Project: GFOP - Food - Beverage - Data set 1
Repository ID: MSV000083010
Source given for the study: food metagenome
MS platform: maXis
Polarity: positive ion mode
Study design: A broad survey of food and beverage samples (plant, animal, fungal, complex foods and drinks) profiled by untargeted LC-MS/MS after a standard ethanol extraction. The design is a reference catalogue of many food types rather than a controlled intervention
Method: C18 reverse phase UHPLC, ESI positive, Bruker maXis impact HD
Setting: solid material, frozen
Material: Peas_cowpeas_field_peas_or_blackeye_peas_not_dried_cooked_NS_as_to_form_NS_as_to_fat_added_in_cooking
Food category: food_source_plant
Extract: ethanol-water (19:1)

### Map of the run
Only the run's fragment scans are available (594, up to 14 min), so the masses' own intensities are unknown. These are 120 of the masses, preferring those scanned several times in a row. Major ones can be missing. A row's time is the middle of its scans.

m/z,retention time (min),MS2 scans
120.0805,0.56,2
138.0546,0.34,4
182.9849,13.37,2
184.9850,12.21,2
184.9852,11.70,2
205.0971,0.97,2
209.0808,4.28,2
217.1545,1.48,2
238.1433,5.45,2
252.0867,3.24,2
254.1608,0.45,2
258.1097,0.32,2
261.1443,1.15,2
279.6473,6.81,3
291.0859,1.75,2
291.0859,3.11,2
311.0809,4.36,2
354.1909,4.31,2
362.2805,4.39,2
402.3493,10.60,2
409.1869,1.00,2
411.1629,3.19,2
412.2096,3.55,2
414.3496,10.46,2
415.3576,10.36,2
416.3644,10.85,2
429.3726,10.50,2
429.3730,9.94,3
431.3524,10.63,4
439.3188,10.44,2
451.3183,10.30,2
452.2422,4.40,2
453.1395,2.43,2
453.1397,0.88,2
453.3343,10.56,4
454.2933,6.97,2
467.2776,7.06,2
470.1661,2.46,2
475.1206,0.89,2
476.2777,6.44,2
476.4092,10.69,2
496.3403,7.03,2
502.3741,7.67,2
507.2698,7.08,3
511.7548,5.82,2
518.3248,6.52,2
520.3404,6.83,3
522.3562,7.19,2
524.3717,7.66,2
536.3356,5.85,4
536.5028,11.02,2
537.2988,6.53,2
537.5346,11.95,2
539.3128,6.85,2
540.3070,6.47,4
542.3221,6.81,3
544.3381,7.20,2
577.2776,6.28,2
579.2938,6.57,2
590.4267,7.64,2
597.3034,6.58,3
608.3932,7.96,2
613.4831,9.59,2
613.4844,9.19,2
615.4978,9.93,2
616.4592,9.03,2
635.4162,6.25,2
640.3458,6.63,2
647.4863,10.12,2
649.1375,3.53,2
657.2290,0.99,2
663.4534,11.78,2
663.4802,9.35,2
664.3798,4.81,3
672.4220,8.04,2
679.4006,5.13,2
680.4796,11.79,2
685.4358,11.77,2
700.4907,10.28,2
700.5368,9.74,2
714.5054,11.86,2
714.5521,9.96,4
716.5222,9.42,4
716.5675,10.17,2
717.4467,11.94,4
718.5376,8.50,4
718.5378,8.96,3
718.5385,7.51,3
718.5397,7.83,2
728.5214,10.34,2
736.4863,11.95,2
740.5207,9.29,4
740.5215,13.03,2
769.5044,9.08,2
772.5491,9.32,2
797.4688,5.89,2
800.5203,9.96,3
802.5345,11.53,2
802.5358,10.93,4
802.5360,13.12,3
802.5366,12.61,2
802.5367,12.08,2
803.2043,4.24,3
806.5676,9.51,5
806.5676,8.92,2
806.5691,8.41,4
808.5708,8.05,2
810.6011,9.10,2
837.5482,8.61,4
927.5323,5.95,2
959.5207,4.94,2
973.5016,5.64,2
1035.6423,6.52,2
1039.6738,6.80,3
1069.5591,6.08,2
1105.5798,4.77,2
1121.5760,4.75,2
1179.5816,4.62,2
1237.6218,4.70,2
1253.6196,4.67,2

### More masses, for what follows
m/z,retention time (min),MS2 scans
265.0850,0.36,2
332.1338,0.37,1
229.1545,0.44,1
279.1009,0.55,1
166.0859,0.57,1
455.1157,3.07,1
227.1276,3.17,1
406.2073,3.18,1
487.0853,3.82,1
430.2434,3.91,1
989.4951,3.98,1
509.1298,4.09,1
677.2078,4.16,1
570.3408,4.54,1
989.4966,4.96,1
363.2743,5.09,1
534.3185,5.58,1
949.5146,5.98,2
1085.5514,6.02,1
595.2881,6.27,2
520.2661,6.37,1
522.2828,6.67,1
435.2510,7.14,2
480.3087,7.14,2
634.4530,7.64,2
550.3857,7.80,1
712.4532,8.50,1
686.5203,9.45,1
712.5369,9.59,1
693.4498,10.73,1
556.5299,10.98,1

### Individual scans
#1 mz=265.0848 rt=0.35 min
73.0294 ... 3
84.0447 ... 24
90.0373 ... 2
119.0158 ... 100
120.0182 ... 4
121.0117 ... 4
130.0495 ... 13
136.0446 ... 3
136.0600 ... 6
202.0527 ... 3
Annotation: Likely Glutamyl-S-methylcysteine, CSCC(NC(=O)CCC(N)C(=O)O)C(=O)O (C9H16N2O5S, [M+H]+). Likely class: Carboxylic acids and derivatives.
Assigned peaks:
  136.0600 C4H10NO4+
  130.0495 C5H8NO3+
  119.0158 C4H7O2S+
  84.0447 C4H6NO+
Possible structures for C9H16N2O5S [M+H]+ (probability):
  Glutamyl-S-methylcysteine, CSCC(NC(=O)CCC(N)C(=O)O)C(=O)O: 0.71
  other: 0.29

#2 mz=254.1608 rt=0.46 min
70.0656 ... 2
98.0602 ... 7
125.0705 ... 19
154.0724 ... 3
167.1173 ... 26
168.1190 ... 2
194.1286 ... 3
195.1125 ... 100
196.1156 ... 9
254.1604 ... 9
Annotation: [M+H]+ of C11H19N5O2; a weak lead is Verpacamide A, NC(N)=NCCCC1NC(=O)C2CCCN2C1=O or something close to it. Likely class: Carboxylic acids and derivatives.
Assigned peaks:
  254.1604 C11H20N5O2+ (precursor)
  195.1125 C10H15N2O2+ (loss of CH5N3)
  167.1173 C9H15N2O+ (loss of C2H5N3O)
  125.0705 C6H9N2O+
  98.0602 C5H8NO+

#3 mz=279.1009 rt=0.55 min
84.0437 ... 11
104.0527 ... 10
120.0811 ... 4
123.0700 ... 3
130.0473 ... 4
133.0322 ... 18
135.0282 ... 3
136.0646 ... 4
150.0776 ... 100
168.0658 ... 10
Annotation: [M+H]+ of C10H18N2O5S; best candidate, uncertain: gamma-Glutamylmethionine, CSCCC(NC(=O)CCC(N)C(=O)O)C(=O)O. Likely class: Carboxylic acids and derivatives.
Assigned peaks:
  168.0658 C8H10NO3+
  150.0776 C8H10N2O+•
  133.0322 C5H9O2S+
  120.0811 C8H10N+
  104.0527 C4H10NS+
  84.0437 C4H6NO+
Possible structures for C10H18N2O5S [M+H]+ (probability):
  gamma-Glutamylmethionine, CSCCC(NC(=O)CCC(N)C(=O)O)C(=O)O: 0.67
  other: 0.33

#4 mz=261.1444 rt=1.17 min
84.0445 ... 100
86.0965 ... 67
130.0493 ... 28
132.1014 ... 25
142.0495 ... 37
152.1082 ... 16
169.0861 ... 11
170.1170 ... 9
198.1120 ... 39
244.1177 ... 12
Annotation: Level 3: C11H20N2O5 | [M+H]+ | gamma-Glutamylleucine or isomer | CC(C)CC(NC(=O)CCC(N)C(=O)O)C(=O)O. Class: Organic acids and derivatives > Carboxylic acids and derivatives.
Assigned peaks:
  198.1120 C10H16NO3+ (loss of CH5NO2)
  170.1170 C9H16NO2+ (loss of C2H5NO3)
  142.0495 C6H8NO3+
  132.1014 C6H14NO2+
  130.0493 C5H8NO3+
  86.0965 C5H12N+
  84.0445 C4H6NO+

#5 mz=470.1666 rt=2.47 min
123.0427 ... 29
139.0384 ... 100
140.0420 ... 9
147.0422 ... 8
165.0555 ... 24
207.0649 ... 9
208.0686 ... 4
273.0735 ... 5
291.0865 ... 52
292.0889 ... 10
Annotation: [M+NH4]+ of C21H24O11; a weak lead is Catechin 7-O-glucopyranoside, OCC1OC(Oc2cc(O)c3c(c2)OC(c2ccc(O)c(O)c2)C(O)C3)C(O)C(O)C1O or something close to it. Likely class: Flavonoids.
Assigned peaks:
  291.0865 C15H15O6+
  207.0649 C11H11O4+
  139.0384 C7H7O3+
Possible structures for C21H24O11 [M+NH4]+ (probability):
  Catechin 7-O-glucopyranoside, OCC1OC(Oc2cc(O)c3c(c2)OC(c2ccc(O)c(O)c2)C(O)C3)C(O)C(O)C1O: 0.22
  Catechin 3-O-glucose, OCC1OC(OC2Cc3c(O)cc(O)cc3OC2c2ccc(O)c(O)c2)C(O)C(O)C1O: 0.11
  Catechin-5-O-glucoside, OCC1OC(Oc2cc(O)cc3c2CC(O)C(c2ccc(O)c(O)c2)O3)C(O)C(O)C1O: 0.10
  Catechin 3'-glucoside, OCC1OC(Oc2cc(C3Oc4cc(O)cc(O)c4CC3O)ccc2O)C(O)C(O)C1O: 0.04
  Catechin 4'-O-glucopyranoside, OCC1OC(Oc2ccc(C3Oc4cc(O)cc(O)c4CC3O)cc2O)C(O)C(O)C1O: 0.04
  other: 0.49

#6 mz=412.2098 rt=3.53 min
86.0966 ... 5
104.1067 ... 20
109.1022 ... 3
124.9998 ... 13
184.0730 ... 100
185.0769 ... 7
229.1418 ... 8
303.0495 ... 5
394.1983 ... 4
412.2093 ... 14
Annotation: Tentatively the lipid LPC 9:1;O (C17H34NO8P, [M+H]+).
Assigned peaks:
  412.2093 C17H35NO8P+ (precursor)
  229.1418 C12H21O4+
  184.0730 C5H15NO4P+
  124.9998 C2H6O4P+
  104.1067 C5H14NO+
  86.0966 C5H12N+

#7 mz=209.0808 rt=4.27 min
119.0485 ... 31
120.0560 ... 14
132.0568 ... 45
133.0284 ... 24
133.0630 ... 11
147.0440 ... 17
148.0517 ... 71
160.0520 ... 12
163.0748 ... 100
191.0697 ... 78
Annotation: 3,4-Dimethoxycinnamic acid, C11H12O4, [M+H]+, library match (level 2). SMILES COc1ccc(C=CC(=O)O)cc1OC.
Assigned peaks:
  191.0697 C11H11O3+ (loss of H2O)
  163.0748 C10H11O2+ (loss of CH2O2)
  160.0520 C10H8O2+•
  148.0517 C9H8O2+•
  147.0440 C9H7O2+ coumaroyl acylium
  133.0284 C8H5O2+ (loss of C3H8O2)
  132.0568 C9H8O+•
  120.0560 C8H8O+•
  119.0485 C8H7O+ (loss of C3H6O3)

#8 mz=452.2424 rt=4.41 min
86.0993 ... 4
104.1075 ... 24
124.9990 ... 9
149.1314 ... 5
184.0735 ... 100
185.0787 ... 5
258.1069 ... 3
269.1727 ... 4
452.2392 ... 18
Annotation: Tentatively the lipid LPC 12:2;O (C20H38NO8P, [M+H]+).
Assigned peaks:
  452.2392 C20H39NO8P+ (precursor)
  184.0735 C5H15NO4P+
  149.1314 C11H17+
  124.9990 C2H6O4P+
  104.1075 C5H14NO+

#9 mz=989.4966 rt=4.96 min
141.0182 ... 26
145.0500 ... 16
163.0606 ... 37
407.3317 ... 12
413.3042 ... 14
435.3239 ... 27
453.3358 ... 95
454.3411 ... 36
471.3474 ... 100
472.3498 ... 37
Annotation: [M+H]+ of C48H76O21; a weak lead is CC1(C)CCC2(C(=O)OC3OC(CO)C(O)C(O)C3O)CCC3(C)C(=CCC4C5(C)CC(O)C(OC6OC(C(=O)O)C(O)C(O)C6OC6OC(CO)C(O)C(O)C6O)C(C)(CO)C5CCC43C)C2C1 or something close to it.
Assigned peaks:
  471.3474 C30H47O4+
  453.3358 C30H45O3+
  435.3239 C30H43O2+
  413.3042 C27H41O3+
  407.3317 C29H43O+
  163.0606 C6H11O5+
  145.0500 C6H9O4+
  141.0182 C6H5O4+

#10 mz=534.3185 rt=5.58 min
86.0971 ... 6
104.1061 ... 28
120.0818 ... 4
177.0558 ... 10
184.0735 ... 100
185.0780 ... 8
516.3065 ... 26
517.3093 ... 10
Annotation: Probably PC 18:2, C26H48NO8P, as [M+H]+.
Assigned peaks:
  516.3065 C26H47NO7P+ (loss of H2O)
  184.0735 C5H15NO4P+
  104.1061 C5H14NO+
  86.0971 C5H12N+

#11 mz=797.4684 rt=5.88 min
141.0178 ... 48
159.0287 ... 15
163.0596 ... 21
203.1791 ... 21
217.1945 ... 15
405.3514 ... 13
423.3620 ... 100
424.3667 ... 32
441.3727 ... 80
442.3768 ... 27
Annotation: [M+H]+ of C42H68O14; a weak lead is Soyasaponin III, CC1(C)CC(O)C2(C)CCC3(C)C(=CCC4C5(C)CCC(OC6OC(C(=O)O)C(O)C(O)C6OC6OC(CO)C(O)C(O)C6O)C(C)(CO)C5CCC43C)C2C1 or something close to it. Likely class: Prenol lipids.
Assigned peaks:
  441.3727 C30H49O2+
  423.3620 C30H47O+
  405.3514 C30H45+
  217.1945 C16H25+
  203.1791 C15H23+
  163.0596 C6H11O5+
  159.0287 C6H7O5+
  141.0178 C6H5O4+

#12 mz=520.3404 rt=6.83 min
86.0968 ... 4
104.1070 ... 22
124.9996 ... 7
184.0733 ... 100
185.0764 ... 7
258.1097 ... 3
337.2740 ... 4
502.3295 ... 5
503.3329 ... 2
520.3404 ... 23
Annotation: Level 3: LPC 18:2 | C26H50NO7P | [M+H]+.
Assigned peaks:
  520.3404 C26H51NO7P+ (precursor)
  502.3295 C26H49NO6P+ (loss of H2O)
  184.0733 C5H15NO4P+
  124.9996 C2H6O4P+
  104.1070 C5H14NO+
  86.0968 C5H12N+

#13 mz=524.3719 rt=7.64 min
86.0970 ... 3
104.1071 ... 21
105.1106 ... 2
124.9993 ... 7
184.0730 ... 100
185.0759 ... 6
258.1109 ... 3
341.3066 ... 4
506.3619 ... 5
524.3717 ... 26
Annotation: [M+H]+ of LPC 18:0, C26H54NO7P (rule-based lipid annotation). The spectrum gives chain length, not branching or attachment site.
Assigned peaks:
  524.3717 C26H55NO7P+ (precursor)
  506.3619 C26H53NO6P+ (loss of H2O)
  184.0730 C5H15NO4P+
  124.9993 C2H6O4P+
  104.1071 C5H14NO+

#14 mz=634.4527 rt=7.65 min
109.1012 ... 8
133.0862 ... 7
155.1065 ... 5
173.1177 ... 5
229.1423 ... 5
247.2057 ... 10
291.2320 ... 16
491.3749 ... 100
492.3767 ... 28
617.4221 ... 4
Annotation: Likely Nonoxynol-9, CCCCCCCCCc1ccc(OCCOCCOCCOCCOCCOCCOCCOCCOCCO)cc1 (C33H60O10, [M+NH4]+).
Assigned peaks:
  617.4221 C33H61O10+ (loss of NH3)
  491.3749 C30H51O5+
  291.2320 C19H31O2+
  247.2057 C17H27O+
  229.1423 C12H21O4+
  173.1177 C9H17O3+
  155.1065 C9H15O2+
  133.0862 C6H13O3+
  109.1012 C8H13+
Possible structures for C33H60O10 [M+NH4]+ (probability):
  Nonoxynol-9, CCCCCCCCCc1ccc(OCCOCCOCCOCCOCCOCCOCCOCCOCCO)cc1: 0.85
  other: 0.15

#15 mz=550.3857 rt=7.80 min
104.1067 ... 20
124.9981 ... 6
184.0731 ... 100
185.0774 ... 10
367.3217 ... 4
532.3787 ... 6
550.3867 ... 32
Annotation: LPC 20:1, C28H56NO7P, [M+H]+; lysophosphatidylcholine by its class-specific fragments. The chain is known only by its carbons and double bonds.
Assigned peaks:
  550.3867 C28H57NO7P+ (precursor)
  532.3787 C28H55NO6P+ (loss of H2O)
  367.3217 C23H43O3+
  184.0731 C5H15NO4P+
  104.1067 C5H14NO+

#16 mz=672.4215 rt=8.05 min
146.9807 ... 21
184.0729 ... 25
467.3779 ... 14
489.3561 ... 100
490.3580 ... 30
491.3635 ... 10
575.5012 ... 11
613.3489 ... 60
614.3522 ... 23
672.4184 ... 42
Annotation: Lipid PC 25:1;O (C33H64NO9P, [M+Na]+); chains and positions are not fixed.
Assigned peaks:
  672.4184 C33H64NNaO9P+ (precursor)
  613.3489 C30H55NaO9P+ (loss of C3H9N)
  146.9807 C2H5NaO4P+

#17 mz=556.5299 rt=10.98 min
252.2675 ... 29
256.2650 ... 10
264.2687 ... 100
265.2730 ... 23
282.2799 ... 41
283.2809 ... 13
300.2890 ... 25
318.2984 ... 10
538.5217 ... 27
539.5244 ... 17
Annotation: Tentatively the lipid Cer 34:0;O3 (C34H69NO4, [M+H]+).
Assigned peaks:
  538.5217 C34H68NO3+ (loss of H2O)
  318.2984 C18H40NO3+
  300.2890 C18H38NO2+
  282.2799 C18H36NO+
  264.2687 C18H34N+
  252.2675 C17H34N+

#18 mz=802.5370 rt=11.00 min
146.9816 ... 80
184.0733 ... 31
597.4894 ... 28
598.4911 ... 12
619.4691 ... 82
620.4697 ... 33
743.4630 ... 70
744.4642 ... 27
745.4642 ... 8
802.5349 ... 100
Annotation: Lipid PC 36:5 (C44H78NO8P, [M+Na]+); chains and positions are not fixed.
Assigned peaks:
  802.5349 C44H78NNaO8P+ (precursor)
  743.4630 C41H69NaO8P+ (loss of C3H9N)
  146.9816 C2H5NaO4P+

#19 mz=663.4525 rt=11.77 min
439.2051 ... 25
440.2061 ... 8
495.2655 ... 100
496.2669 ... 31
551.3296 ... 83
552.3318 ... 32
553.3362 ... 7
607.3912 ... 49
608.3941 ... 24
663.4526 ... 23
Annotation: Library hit: Tris(2,4-di-tert-butylphenyl)phosphate; C42H63O4P; [M+H]+; C(C)(C)(C)c1ccc(OP(=O)(Oc2ccc(C(C)(C)C)cc2C(C)(C)C)Oc2ccc(C(C)(C)C)cc2C(C)(C)C)c(C(C)(C)C)c1. Belongs to Organic phosphoric acids and derivatives.
Assigned peaks:
  663.4526 C42H64O4P+ (precursor)
  607.3912 C38H56O4P+ (loss of C4H8)
  551.3296 C34H48O4P+
  495.2655 C30H40O4P+
  439.2051 C26H32O4P+

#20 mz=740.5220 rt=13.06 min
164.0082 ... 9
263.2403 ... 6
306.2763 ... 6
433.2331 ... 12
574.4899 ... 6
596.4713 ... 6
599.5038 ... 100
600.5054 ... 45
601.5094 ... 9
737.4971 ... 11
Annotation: Fragments are those of a phosphatidylethanolamine. Mass fits PE 36:4, C41H74NO8P, as [M+H]+.
Assigned peaks:
  599.5038 C39H67O4+
  433.2331 C21H38O7P+

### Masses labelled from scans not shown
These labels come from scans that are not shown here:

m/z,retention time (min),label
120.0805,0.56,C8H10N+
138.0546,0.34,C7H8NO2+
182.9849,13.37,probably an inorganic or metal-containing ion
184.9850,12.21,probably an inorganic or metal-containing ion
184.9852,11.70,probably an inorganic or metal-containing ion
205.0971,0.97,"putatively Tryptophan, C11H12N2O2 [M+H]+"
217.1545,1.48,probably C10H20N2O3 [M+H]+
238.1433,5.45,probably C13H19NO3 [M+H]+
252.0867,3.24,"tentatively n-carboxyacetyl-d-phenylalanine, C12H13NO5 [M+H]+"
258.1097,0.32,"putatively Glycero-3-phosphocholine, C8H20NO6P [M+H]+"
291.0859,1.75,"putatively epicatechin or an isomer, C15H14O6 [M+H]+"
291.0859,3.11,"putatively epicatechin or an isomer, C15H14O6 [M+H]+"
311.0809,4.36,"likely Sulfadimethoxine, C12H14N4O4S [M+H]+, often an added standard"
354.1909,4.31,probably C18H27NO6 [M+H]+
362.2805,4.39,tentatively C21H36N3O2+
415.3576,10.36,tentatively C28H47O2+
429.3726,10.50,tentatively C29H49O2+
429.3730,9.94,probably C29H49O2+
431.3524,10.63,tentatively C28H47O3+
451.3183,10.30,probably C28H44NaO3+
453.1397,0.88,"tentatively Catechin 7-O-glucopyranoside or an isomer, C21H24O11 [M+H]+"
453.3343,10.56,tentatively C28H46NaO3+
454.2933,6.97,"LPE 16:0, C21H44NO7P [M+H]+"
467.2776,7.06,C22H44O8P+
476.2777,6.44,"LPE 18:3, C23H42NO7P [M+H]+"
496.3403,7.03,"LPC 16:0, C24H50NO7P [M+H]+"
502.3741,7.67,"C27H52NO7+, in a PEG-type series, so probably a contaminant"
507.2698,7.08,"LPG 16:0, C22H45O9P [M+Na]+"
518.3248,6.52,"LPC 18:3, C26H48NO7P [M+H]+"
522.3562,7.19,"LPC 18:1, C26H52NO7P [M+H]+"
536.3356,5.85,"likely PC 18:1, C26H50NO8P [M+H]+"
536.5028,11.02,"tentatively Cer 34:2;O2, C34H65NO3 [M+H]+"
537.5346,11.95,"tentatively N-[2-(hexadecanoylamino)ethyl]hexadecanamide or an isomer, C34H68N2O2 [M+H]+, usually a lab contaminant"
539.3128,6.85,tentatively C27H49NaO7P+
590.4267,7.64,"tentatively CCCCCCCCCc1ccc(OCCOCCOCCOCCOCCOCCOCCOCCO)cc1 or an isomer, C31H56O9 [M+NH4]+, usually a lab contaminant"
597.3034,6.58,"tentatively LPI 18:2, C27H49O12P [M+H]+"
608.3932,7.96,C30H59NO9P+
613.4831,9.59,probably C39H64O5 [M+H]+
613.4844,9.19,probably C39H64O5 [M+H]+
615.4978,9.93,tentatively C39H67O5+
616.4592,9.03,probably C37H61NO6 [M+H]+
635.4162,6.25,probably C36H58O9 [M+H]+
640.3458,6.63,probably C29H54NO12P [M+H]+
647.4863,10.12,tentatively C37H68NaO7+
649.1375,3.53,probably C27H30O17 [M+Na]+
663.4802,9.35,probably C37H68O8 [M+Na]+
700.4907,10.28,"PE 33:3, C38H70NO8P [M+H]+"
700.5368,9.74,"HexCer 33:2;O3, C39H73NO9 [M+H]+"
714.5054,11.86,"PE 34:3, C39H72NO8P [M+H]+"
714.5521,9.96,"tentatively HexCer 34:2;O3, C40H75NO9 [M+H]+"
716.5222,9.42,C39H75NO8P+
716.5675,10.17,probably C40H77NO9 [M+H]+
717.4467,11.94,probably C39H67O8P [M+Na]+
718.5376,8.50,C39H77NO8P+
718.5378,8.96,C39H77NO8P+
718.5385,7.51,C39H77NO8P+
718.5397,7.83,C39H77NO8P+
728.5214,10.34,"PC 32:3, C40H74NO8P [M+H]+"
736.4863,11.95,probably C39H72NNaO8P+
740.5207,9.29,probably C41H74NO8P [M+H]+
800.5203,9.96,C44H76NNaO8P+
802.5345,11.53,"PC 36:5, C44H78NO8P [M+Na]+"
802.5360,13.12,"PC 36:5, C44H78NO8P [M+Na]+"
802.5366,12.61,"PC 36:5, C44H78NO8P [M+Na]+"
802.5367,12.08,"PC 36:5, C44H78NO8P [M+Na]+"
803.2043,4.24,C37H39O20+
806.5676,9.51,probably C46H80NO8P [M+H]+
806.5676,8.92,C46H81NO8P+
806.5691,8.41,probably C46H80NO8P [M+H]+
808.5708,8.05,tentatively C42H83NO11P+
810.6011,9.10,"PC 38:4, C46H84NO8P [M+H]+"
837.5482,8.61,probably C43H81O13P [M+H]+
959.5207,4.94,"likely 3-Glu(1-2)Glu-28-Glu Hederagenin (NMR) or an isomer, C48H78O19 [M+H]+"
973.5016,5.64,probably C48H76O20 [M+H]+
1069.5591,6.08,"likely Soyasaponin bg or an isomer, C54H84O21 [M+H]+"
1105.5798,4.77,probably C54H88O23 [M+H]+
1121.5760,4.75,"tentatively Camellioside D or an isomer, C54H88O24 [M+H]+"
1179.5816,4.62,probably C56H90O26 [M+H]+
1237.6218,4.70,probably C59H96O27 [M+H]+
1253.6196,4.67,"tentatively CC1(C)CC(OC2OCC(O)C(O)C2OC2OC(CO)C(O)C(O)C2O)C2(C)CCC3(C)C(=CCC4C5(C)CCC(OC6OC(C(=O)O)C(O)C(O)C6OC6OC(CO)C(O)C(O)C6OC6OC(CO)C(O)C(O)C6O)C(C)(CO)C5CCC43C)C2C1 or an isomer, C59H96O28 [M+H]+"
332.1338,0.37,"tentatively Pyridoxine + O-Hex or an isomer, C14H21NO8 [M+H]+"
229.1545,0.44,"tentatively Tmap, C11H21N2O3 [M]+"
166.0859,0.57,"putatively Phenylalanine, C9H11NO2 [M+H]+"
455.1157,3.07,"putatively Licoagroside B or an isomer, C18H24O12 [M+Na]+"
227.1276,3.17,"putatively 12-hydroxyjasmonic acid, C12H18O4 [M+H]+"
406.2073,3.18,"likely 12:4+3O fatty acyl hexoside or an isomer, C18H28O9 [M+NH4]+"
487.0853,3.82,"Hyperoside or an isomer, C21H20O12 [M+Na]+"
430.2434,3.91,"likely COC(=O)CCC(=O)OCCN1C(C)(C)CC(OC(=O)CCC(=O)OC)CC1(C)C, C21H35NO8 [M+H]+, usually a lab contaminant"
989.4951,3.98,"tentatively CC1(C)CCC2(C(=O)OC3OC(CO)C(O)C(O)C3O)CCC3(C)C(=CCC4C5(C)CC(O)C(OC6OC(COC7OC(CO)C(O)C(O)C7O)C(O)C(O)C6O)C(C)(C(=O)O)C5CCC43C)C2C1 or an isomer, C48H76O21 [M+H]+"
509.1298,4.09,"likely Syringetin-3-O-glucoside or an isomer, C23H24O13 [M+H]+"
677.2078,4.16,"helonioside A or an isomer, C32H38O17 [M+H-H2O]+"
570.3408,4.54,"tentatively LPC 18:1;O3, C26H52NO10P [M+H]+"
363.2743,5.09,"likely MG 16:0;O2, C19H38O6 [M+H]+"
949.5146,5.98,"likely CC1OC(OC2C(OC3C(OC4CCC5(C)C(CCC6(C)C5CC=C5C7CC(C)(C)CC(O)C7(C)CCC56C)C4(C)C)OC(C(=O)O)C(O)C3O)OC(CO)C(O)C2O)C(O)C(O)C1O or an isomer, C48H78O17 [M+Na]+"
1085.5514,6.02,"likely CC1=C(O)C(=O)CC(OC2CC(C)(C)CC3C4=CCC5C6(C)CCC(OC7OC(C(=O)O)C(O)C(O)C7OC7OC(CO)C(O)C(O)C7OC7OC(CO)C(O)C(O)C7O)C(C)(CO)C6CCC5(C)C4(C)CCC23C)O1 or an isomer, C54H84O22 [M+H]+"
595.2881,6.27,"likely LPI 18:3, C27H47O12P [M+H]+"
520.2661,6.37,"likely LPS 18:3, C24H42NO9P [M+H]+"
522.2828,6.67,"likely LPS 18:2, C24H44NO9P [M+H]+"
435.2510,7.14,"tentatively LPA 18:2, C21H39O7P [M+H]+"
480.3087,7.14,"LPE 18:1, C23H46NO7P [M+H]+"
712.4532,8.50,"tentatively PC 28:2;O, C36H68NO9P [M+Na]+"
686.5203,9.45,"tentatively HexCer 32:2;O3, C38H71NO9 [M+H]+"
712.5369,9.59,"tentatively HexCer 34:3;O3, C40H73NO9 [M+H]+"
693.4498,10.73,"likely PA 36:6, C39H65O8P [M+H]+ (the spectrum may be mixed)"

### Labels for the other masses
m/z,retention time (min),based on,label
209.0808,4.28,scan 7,"putatively 3,4-Dimethoxycinnamic acid, C11H12O4 [M+H]+"
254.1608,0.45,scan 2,"tentatively Verpacamide A or an isomer, C11H19N5O2 [M+H]+"
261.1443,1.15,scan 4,"tentatively gamma-Glutamylleucine or an isomer, C11H20N2O5 [M+H]+"
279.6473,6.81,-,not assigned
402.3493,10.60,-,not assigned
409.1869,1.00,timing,probably [2M+H]+ of the molecule that gives 205.0971 (putatively Tryptophan)
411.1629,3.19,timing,probably [M+Na]+ of the molecule that gives 406.2073 (likely 12:4+3O fatty acyl hexoside or an isomer)
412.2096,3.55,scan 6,"tentatively LPC 9:1;O, C17H34NO8P [M+H]+"
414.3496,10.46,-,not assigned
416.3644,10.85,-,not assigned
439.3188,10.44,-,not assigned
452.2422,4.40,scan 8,"tentatively LPC 12:2;O, C20H38NO8P [M+H]+"
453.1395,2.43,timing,probably [M+H]+ of the molecule that gives 470.1661 (tentatively Catechin 7-O-glucopyranoside or an isomer)
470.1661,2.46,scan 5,"tentatively Catechin 7-O-glucopyranoside or an isomer, C21H24O11 [M+NH4]+"
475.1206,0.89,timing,probably [M+Na]+ of the molecule that gives 453.1397 (tentatively Catechin 7-O-glucopyranoside or an isomer)
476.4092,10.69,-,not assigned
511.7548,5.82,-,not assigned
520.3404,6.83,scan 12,"LPC 18:2, C26H50NO7P [M+H]+"
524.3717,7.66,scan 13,"LPC 18:0, C26H54NO7P [M+H]+"
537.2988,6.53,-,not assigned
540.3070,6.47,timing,probably [M+Na]+ of the molecule that gives 518.3248 (LPC 18:3)
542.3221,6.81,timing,probably [M+Na]+ of the molecule that gives 520.3404 (LPC 18:2)
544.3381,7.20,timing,probably [M+Na]+ of the molecule that gives 522.3562 (LPC 18:1)
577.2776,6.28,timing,probably [M+H-H2O]+ of the molecule that gives 595.2881 (likely LPI 18:3)
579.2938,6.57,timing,probably [M+H-H2O]+ of the molecule that gives 597.3034 (tentatively LPI 18:2)
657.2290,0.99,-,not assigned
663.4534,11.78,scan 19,"putatively Tris(2,4-di-tert-butylphenyl)phosphate, C42H63O4P [M+H]+, usually a lab contaminant"
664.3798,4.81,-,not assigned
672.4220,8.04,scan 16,"PC 25:1;O, C33H64NO9P [M+Na]+"
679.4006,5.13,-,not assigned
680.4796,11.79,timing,"probably [M+NH4]+ of the molecule that gives 663.4534 (putatively Tris(2,4-di-tert-butylphenyl)phosphate), usually a lab contaminant"
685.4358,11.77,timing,"probably [M+Na]+ of the molecule that gives 663.4534 (putatively Tris(2,4-di-tert-butylphenyl)phosphate), usually a lab contaminant"
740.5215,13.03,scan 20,"PE 36:4, C41H74NO8P [M+H]+"
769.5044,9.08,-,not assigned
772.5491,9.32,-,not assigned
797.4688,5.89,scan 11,"tentatively Soyasaponin III or an isomer, C42H68O14 [M+H]+"
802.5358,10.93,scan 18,"PC 36:5, C44H78NO8P [M+Na]+"
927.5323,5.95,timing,probably [M+H]+ of the molecule that gives 949.5146 (C48H78O17)
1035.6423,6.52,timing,probably [2M+H]+ of the molecule that gives 518.3248 (LPC 18:3)
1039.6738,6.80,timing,probably [2M+H]+ of the molecule that gives 520.3404 (LPC 18:2)
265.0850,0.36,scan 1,"likely Glutamyl-S-methylcysteine, C9H16N2O5S [M+H]+"
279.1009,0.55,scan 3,"tentatively gamma-Glutamylmethionine, C10H18N2O5S [M+H]+"
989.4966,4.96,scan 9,"tentatively CC1(C)CCC2(C(=O)OC3OC(CO)C(O)C(O)C3O)CCC3(C)C(=CCC4C5(C)CC(O)C(OC6OC(C(=O)O)C(O)C(O)C6OC6OC(CO)C(O)C(O)C6O)C(C)(CO)C5CCC43C)C2C1 or an isomer, C48H76O21 [M+H]+"
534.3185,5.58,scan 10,"likely PC 18:2, C26H48NO8P [M+H]+"
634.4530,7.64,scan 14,"likely Nonoxynol-9, C33H60O10 [M+NH4]+, usually a lab contaminant"
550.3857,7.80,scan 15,"LPC 20:1, C28H56NO7P [M+H]+"
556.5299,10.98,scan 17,"tentatively Cer 34:0;O3, C34H69NO4 [M+H]+"

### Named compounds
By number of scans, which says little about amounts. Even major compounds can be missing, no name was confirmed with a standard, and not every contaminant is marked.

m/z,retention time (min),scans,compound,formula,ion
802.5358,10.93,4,PC 36:5,C44H78NO8P,[M+Na]+
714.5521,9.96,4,tentatively HexCer 34:2;O3,C40H75NO9,[M+H]+
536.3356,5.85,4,likely PC 18:1,C26H50NO8P,[M+H]+
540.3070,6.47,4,LPC 18:3,C26H48NO7P,probably [M+Na]+
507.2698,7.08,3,LPG 16:0,C22H45O9P,[M+Na]+
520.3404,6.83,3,LPC 18:2,C26H50NO7P,[M+H]+
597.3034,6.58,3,tentatively LPI 18:2,C27H49O12P,[M+H]+
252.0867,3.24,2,tentatively n-carboxyacetyl-d-phenylalanine,C12H13NO5,[M+H]+
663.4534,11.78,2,"putatively Tris(2,4-di-tert-butylphenyl)phosphate, usually a lab contaminant",C42H63O4P,[M+H]+
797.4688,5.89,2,tentatively Soyasaponin III or an isomer,C42H68O14,[M+H]+
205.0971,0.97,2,putatively Tryptophan,C11H12N2O2,[M+H]+
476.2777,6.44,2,LPE 18:3,C23H42NO7P,[M+H]+
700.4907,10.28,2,PE 33:3,C38H70NO8P,[M+H]+
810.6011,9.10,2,PC 38:4,C46H84NO8P,[M+H]+
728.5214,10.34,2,PC 32:3,C40H74NO8P,[M+H]+
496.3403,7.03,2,LPC 16:0,C24H50NO7P,[M+H]+
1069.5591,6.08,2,likely Soyasaponin bg or an isomer,C54H84O21,[M+H]+
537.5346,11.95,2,"tentatively N-[2-(hexadecanoylamino)ethyl]hexadecanamide or an isomer, usually a lab contaminant",C34H68N2O2,[M+H]+
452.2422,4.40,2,tentatively LPC 12:2;O,C20H38NO8P,[M+H]+
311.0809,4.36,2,"likely Sulfadimethoxine, often an added standard",C12H14N4O4S,[M+H]+
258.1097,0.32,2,putatively Glycero-3-phosphocholine,C8H20NO6P,[M+H]+
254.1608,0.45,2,tentatively Verpacamide A or an isomer,C11H19N5O2,[M+H]+
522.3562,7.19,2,LPC 18:1,C26H52NO7P,[M+H]+
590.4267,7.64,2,"tentatively CCCCCCCCCc1ccc(OCCOCCOCCOCCOCCOCCOCCOCCO)cc1 or an isomer, usually a lab contaminant",C31H56O9,[M+NH4]+
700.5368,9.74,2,HexCer 33:2;O3,C39H73NO9,[M+H]+
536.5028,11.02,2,tentatively Cer 34:2;O2,C34H65NO3,[M+H]+
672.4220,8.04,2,PC 25:1;O,C33H64NO9P,[M+Na]+
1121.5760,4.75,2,tentatively Camellioside D or an isomer,C54H88O24,[M+H]+
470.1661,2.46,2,tentatively Catechin 7-O-glucopyranoside or an isomer,C21H24O11,[M+NH4]+
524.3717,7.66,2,LPC 18:0,C26H54NO7P,[M+H]+
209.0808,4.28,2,"putatively 3,4-Dimethoxycinnamic acid",C11H12O4,[M+H]+
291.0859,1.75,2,putatively epicatechin or an isomer,C15H14O6,[M+H]+
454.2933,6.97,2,LPE 16:0,C21H44NO7P,[M+H]+
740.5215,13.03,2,PE 36:4,C41H74NO8P,[M+H]+
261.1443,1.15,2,tentatively gamma-Glutamylleucine or an isomer,C11H20N2O5,[M+H]+
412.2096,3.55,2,tentatively LPC 9:1;O,C17H34NO8P,[M+H]+
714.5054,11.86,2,PE 34:3,C39H72NO8P,[M+H]+
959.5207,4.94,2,likely 3-Glu(1-2)Glu-28-Glu Hederagenin (NMR) or an isomer,C48H78O19,[M+H]+
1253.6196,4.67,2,tentatively CC1(C)CC(OC2OCC(O)C(O)C2OC2OC(CO)C(O)C(O)C2O)C2(C)CCC3(C)C(=CCC4C5(C)CCC(OC6OC(C(=O)O)C(O)C(O)C6OC6OC(CO)C(O)C(O)C6OC6OC(CO)C(O)C(O)C6O)C(C)(CO)C5CCC43C)C2C1 or an isomer,C59H96O28,[M+H]+
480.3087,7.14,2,LPE 18:1,C23H46NO7P,[M+H]+
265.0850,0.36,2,likely Glutamyl-S-methylcysteine,C9H16N2O5S,[M+H]+
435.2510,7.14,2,tentatively LPA 18:2,C21H39O7P,[M+H]+
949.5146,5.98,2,likely CC1OC(OC2C(OC3C(OC4CCC5(C)C(CCC6(C)C5CC=C5C7CC(C)(C)CC(O)C7(C)CCC56C)C4(C)C)OC(C(=O)O)C(O)C3O)OC(CO)C(O)C2O)C(O)C(O)C1O or an isomer,C48H78O17,[M+Na]+
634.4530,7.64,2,"likely Nonoxynol-9, usually a lab contaminant",C33H60O10,[M+NH4]+
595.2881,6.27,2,likely LPI 18:3,C27H47O12P,[M+H]+
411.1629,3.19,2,likely 12:4+3O fatty acyl hexoside or an isomer,C18H28O9,probably [M+Na]+
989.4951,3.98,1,tentatively CC1(C)CCC2(C(=O)OC3OC(CO)C(O)C(O)C3O)CCC3(C)C(=CCC4C5(C)CC(O)C(OC6OC(COC7OC(CO)C(O)C(O)C7O)C(O)C(O)C6O)C(C)(C(=O)O)C5CCC43C)C2C1 or an isomer,C48H76O21,[M+H]+
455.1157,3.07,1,putatively Licoagroside B or an isomer,C18H24O12,[M+Na]+
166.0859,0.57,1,putatively Phenylalanine,C9H11NO2,[M+H]+
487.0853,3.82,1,Hyperoside or an isomer,C21H20O12,[M+Na]+
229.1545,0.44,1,tentatively Tmap,C11H21N2O3,[M]+
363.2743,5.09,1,likely MG 16:0;O2,C19H38O6,[M+H]+
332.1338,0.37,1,tentatively Pyridoxine + O-Hex or an isomer,C14H21NO8,[M+H]+
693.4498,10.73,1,likely PA 36:6 (the spectrum may be mixed),C39H65O8P,[M+H]+
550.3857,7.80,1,LPC 20:1,C28H56NO7P,[M+H]+
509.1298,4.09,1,likely Syringetin-3-O-glucoside or an isomer,C23H24O13,[M+H]+
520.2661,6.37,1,likely LPS 18:3,C24H42NO9P,[M+H]+
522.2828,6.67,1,likely LPS 18:2,C24H44NO9P,[M+H]+
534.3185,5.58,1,likely PC 18:2,C26H48NO8P,[M+H]+
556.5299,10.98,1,tentatively Cer 34:0;O3,C34H69NO4,[M+H]+
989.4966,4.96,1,tentatively CC1(C)CCC2(C(=O)OC3OC(CO)C(O)C(O)C3O)CCC3(C)C(=CCC4C5(C)CC(O)C(OC6OC(C(=O)O)C(O)C(O)C6OC6OC(CO)C(O)C(O)C6O)C(C)(CO)C5CCC43C)C2C1 or an isomer,C48H76O21,[M+H]+
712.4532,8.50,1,tentatively PC 28:2;O,C36H68NO9P,[M+Na]+
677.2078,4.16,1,helonioside A or an isomer,C32H38O17,[M+H-H2O]+
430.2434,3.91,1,"likely COC(=O)CCC(=O)OCCN1C(C)(C)CC(OC(=O)CCC(=O)OC)CC1(C)C, usually a lab contaminant",C21H35NO8,[M+H]+
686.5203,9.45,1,tentatively HexCer 32:2;O3,C38H71NO9,[M+H]+
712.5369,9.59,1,tentatively HexCer 34:3;O3,C40H73NO9,[M+H]+
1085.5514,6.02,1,likely CC1=C(O)C(=O)CC(OC2CC(C)(C)CC3C4=CCC5C6(C)CCC(OC7OC(C(=O)O)C(O)C(O)C7OC7OC(CO)C(O)C(O)C7OC7OC(CO)C(O)C(O)C7O)C(C)(CO)C6CCC5(C)C4(C)CCC23C)O1 or an isomer,C54H84O22,[M+H]+
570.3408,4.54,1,tentatively LPC 18:1;O3,C26H52NO10P,[M+H]+
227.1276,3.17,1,putatively 12-hydroxyjasmonic acid,C12H18O4,[M+H]+
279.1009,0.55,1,tentatively gamma-Glutamylmethionine,C10H18N2O5S,[M+H]+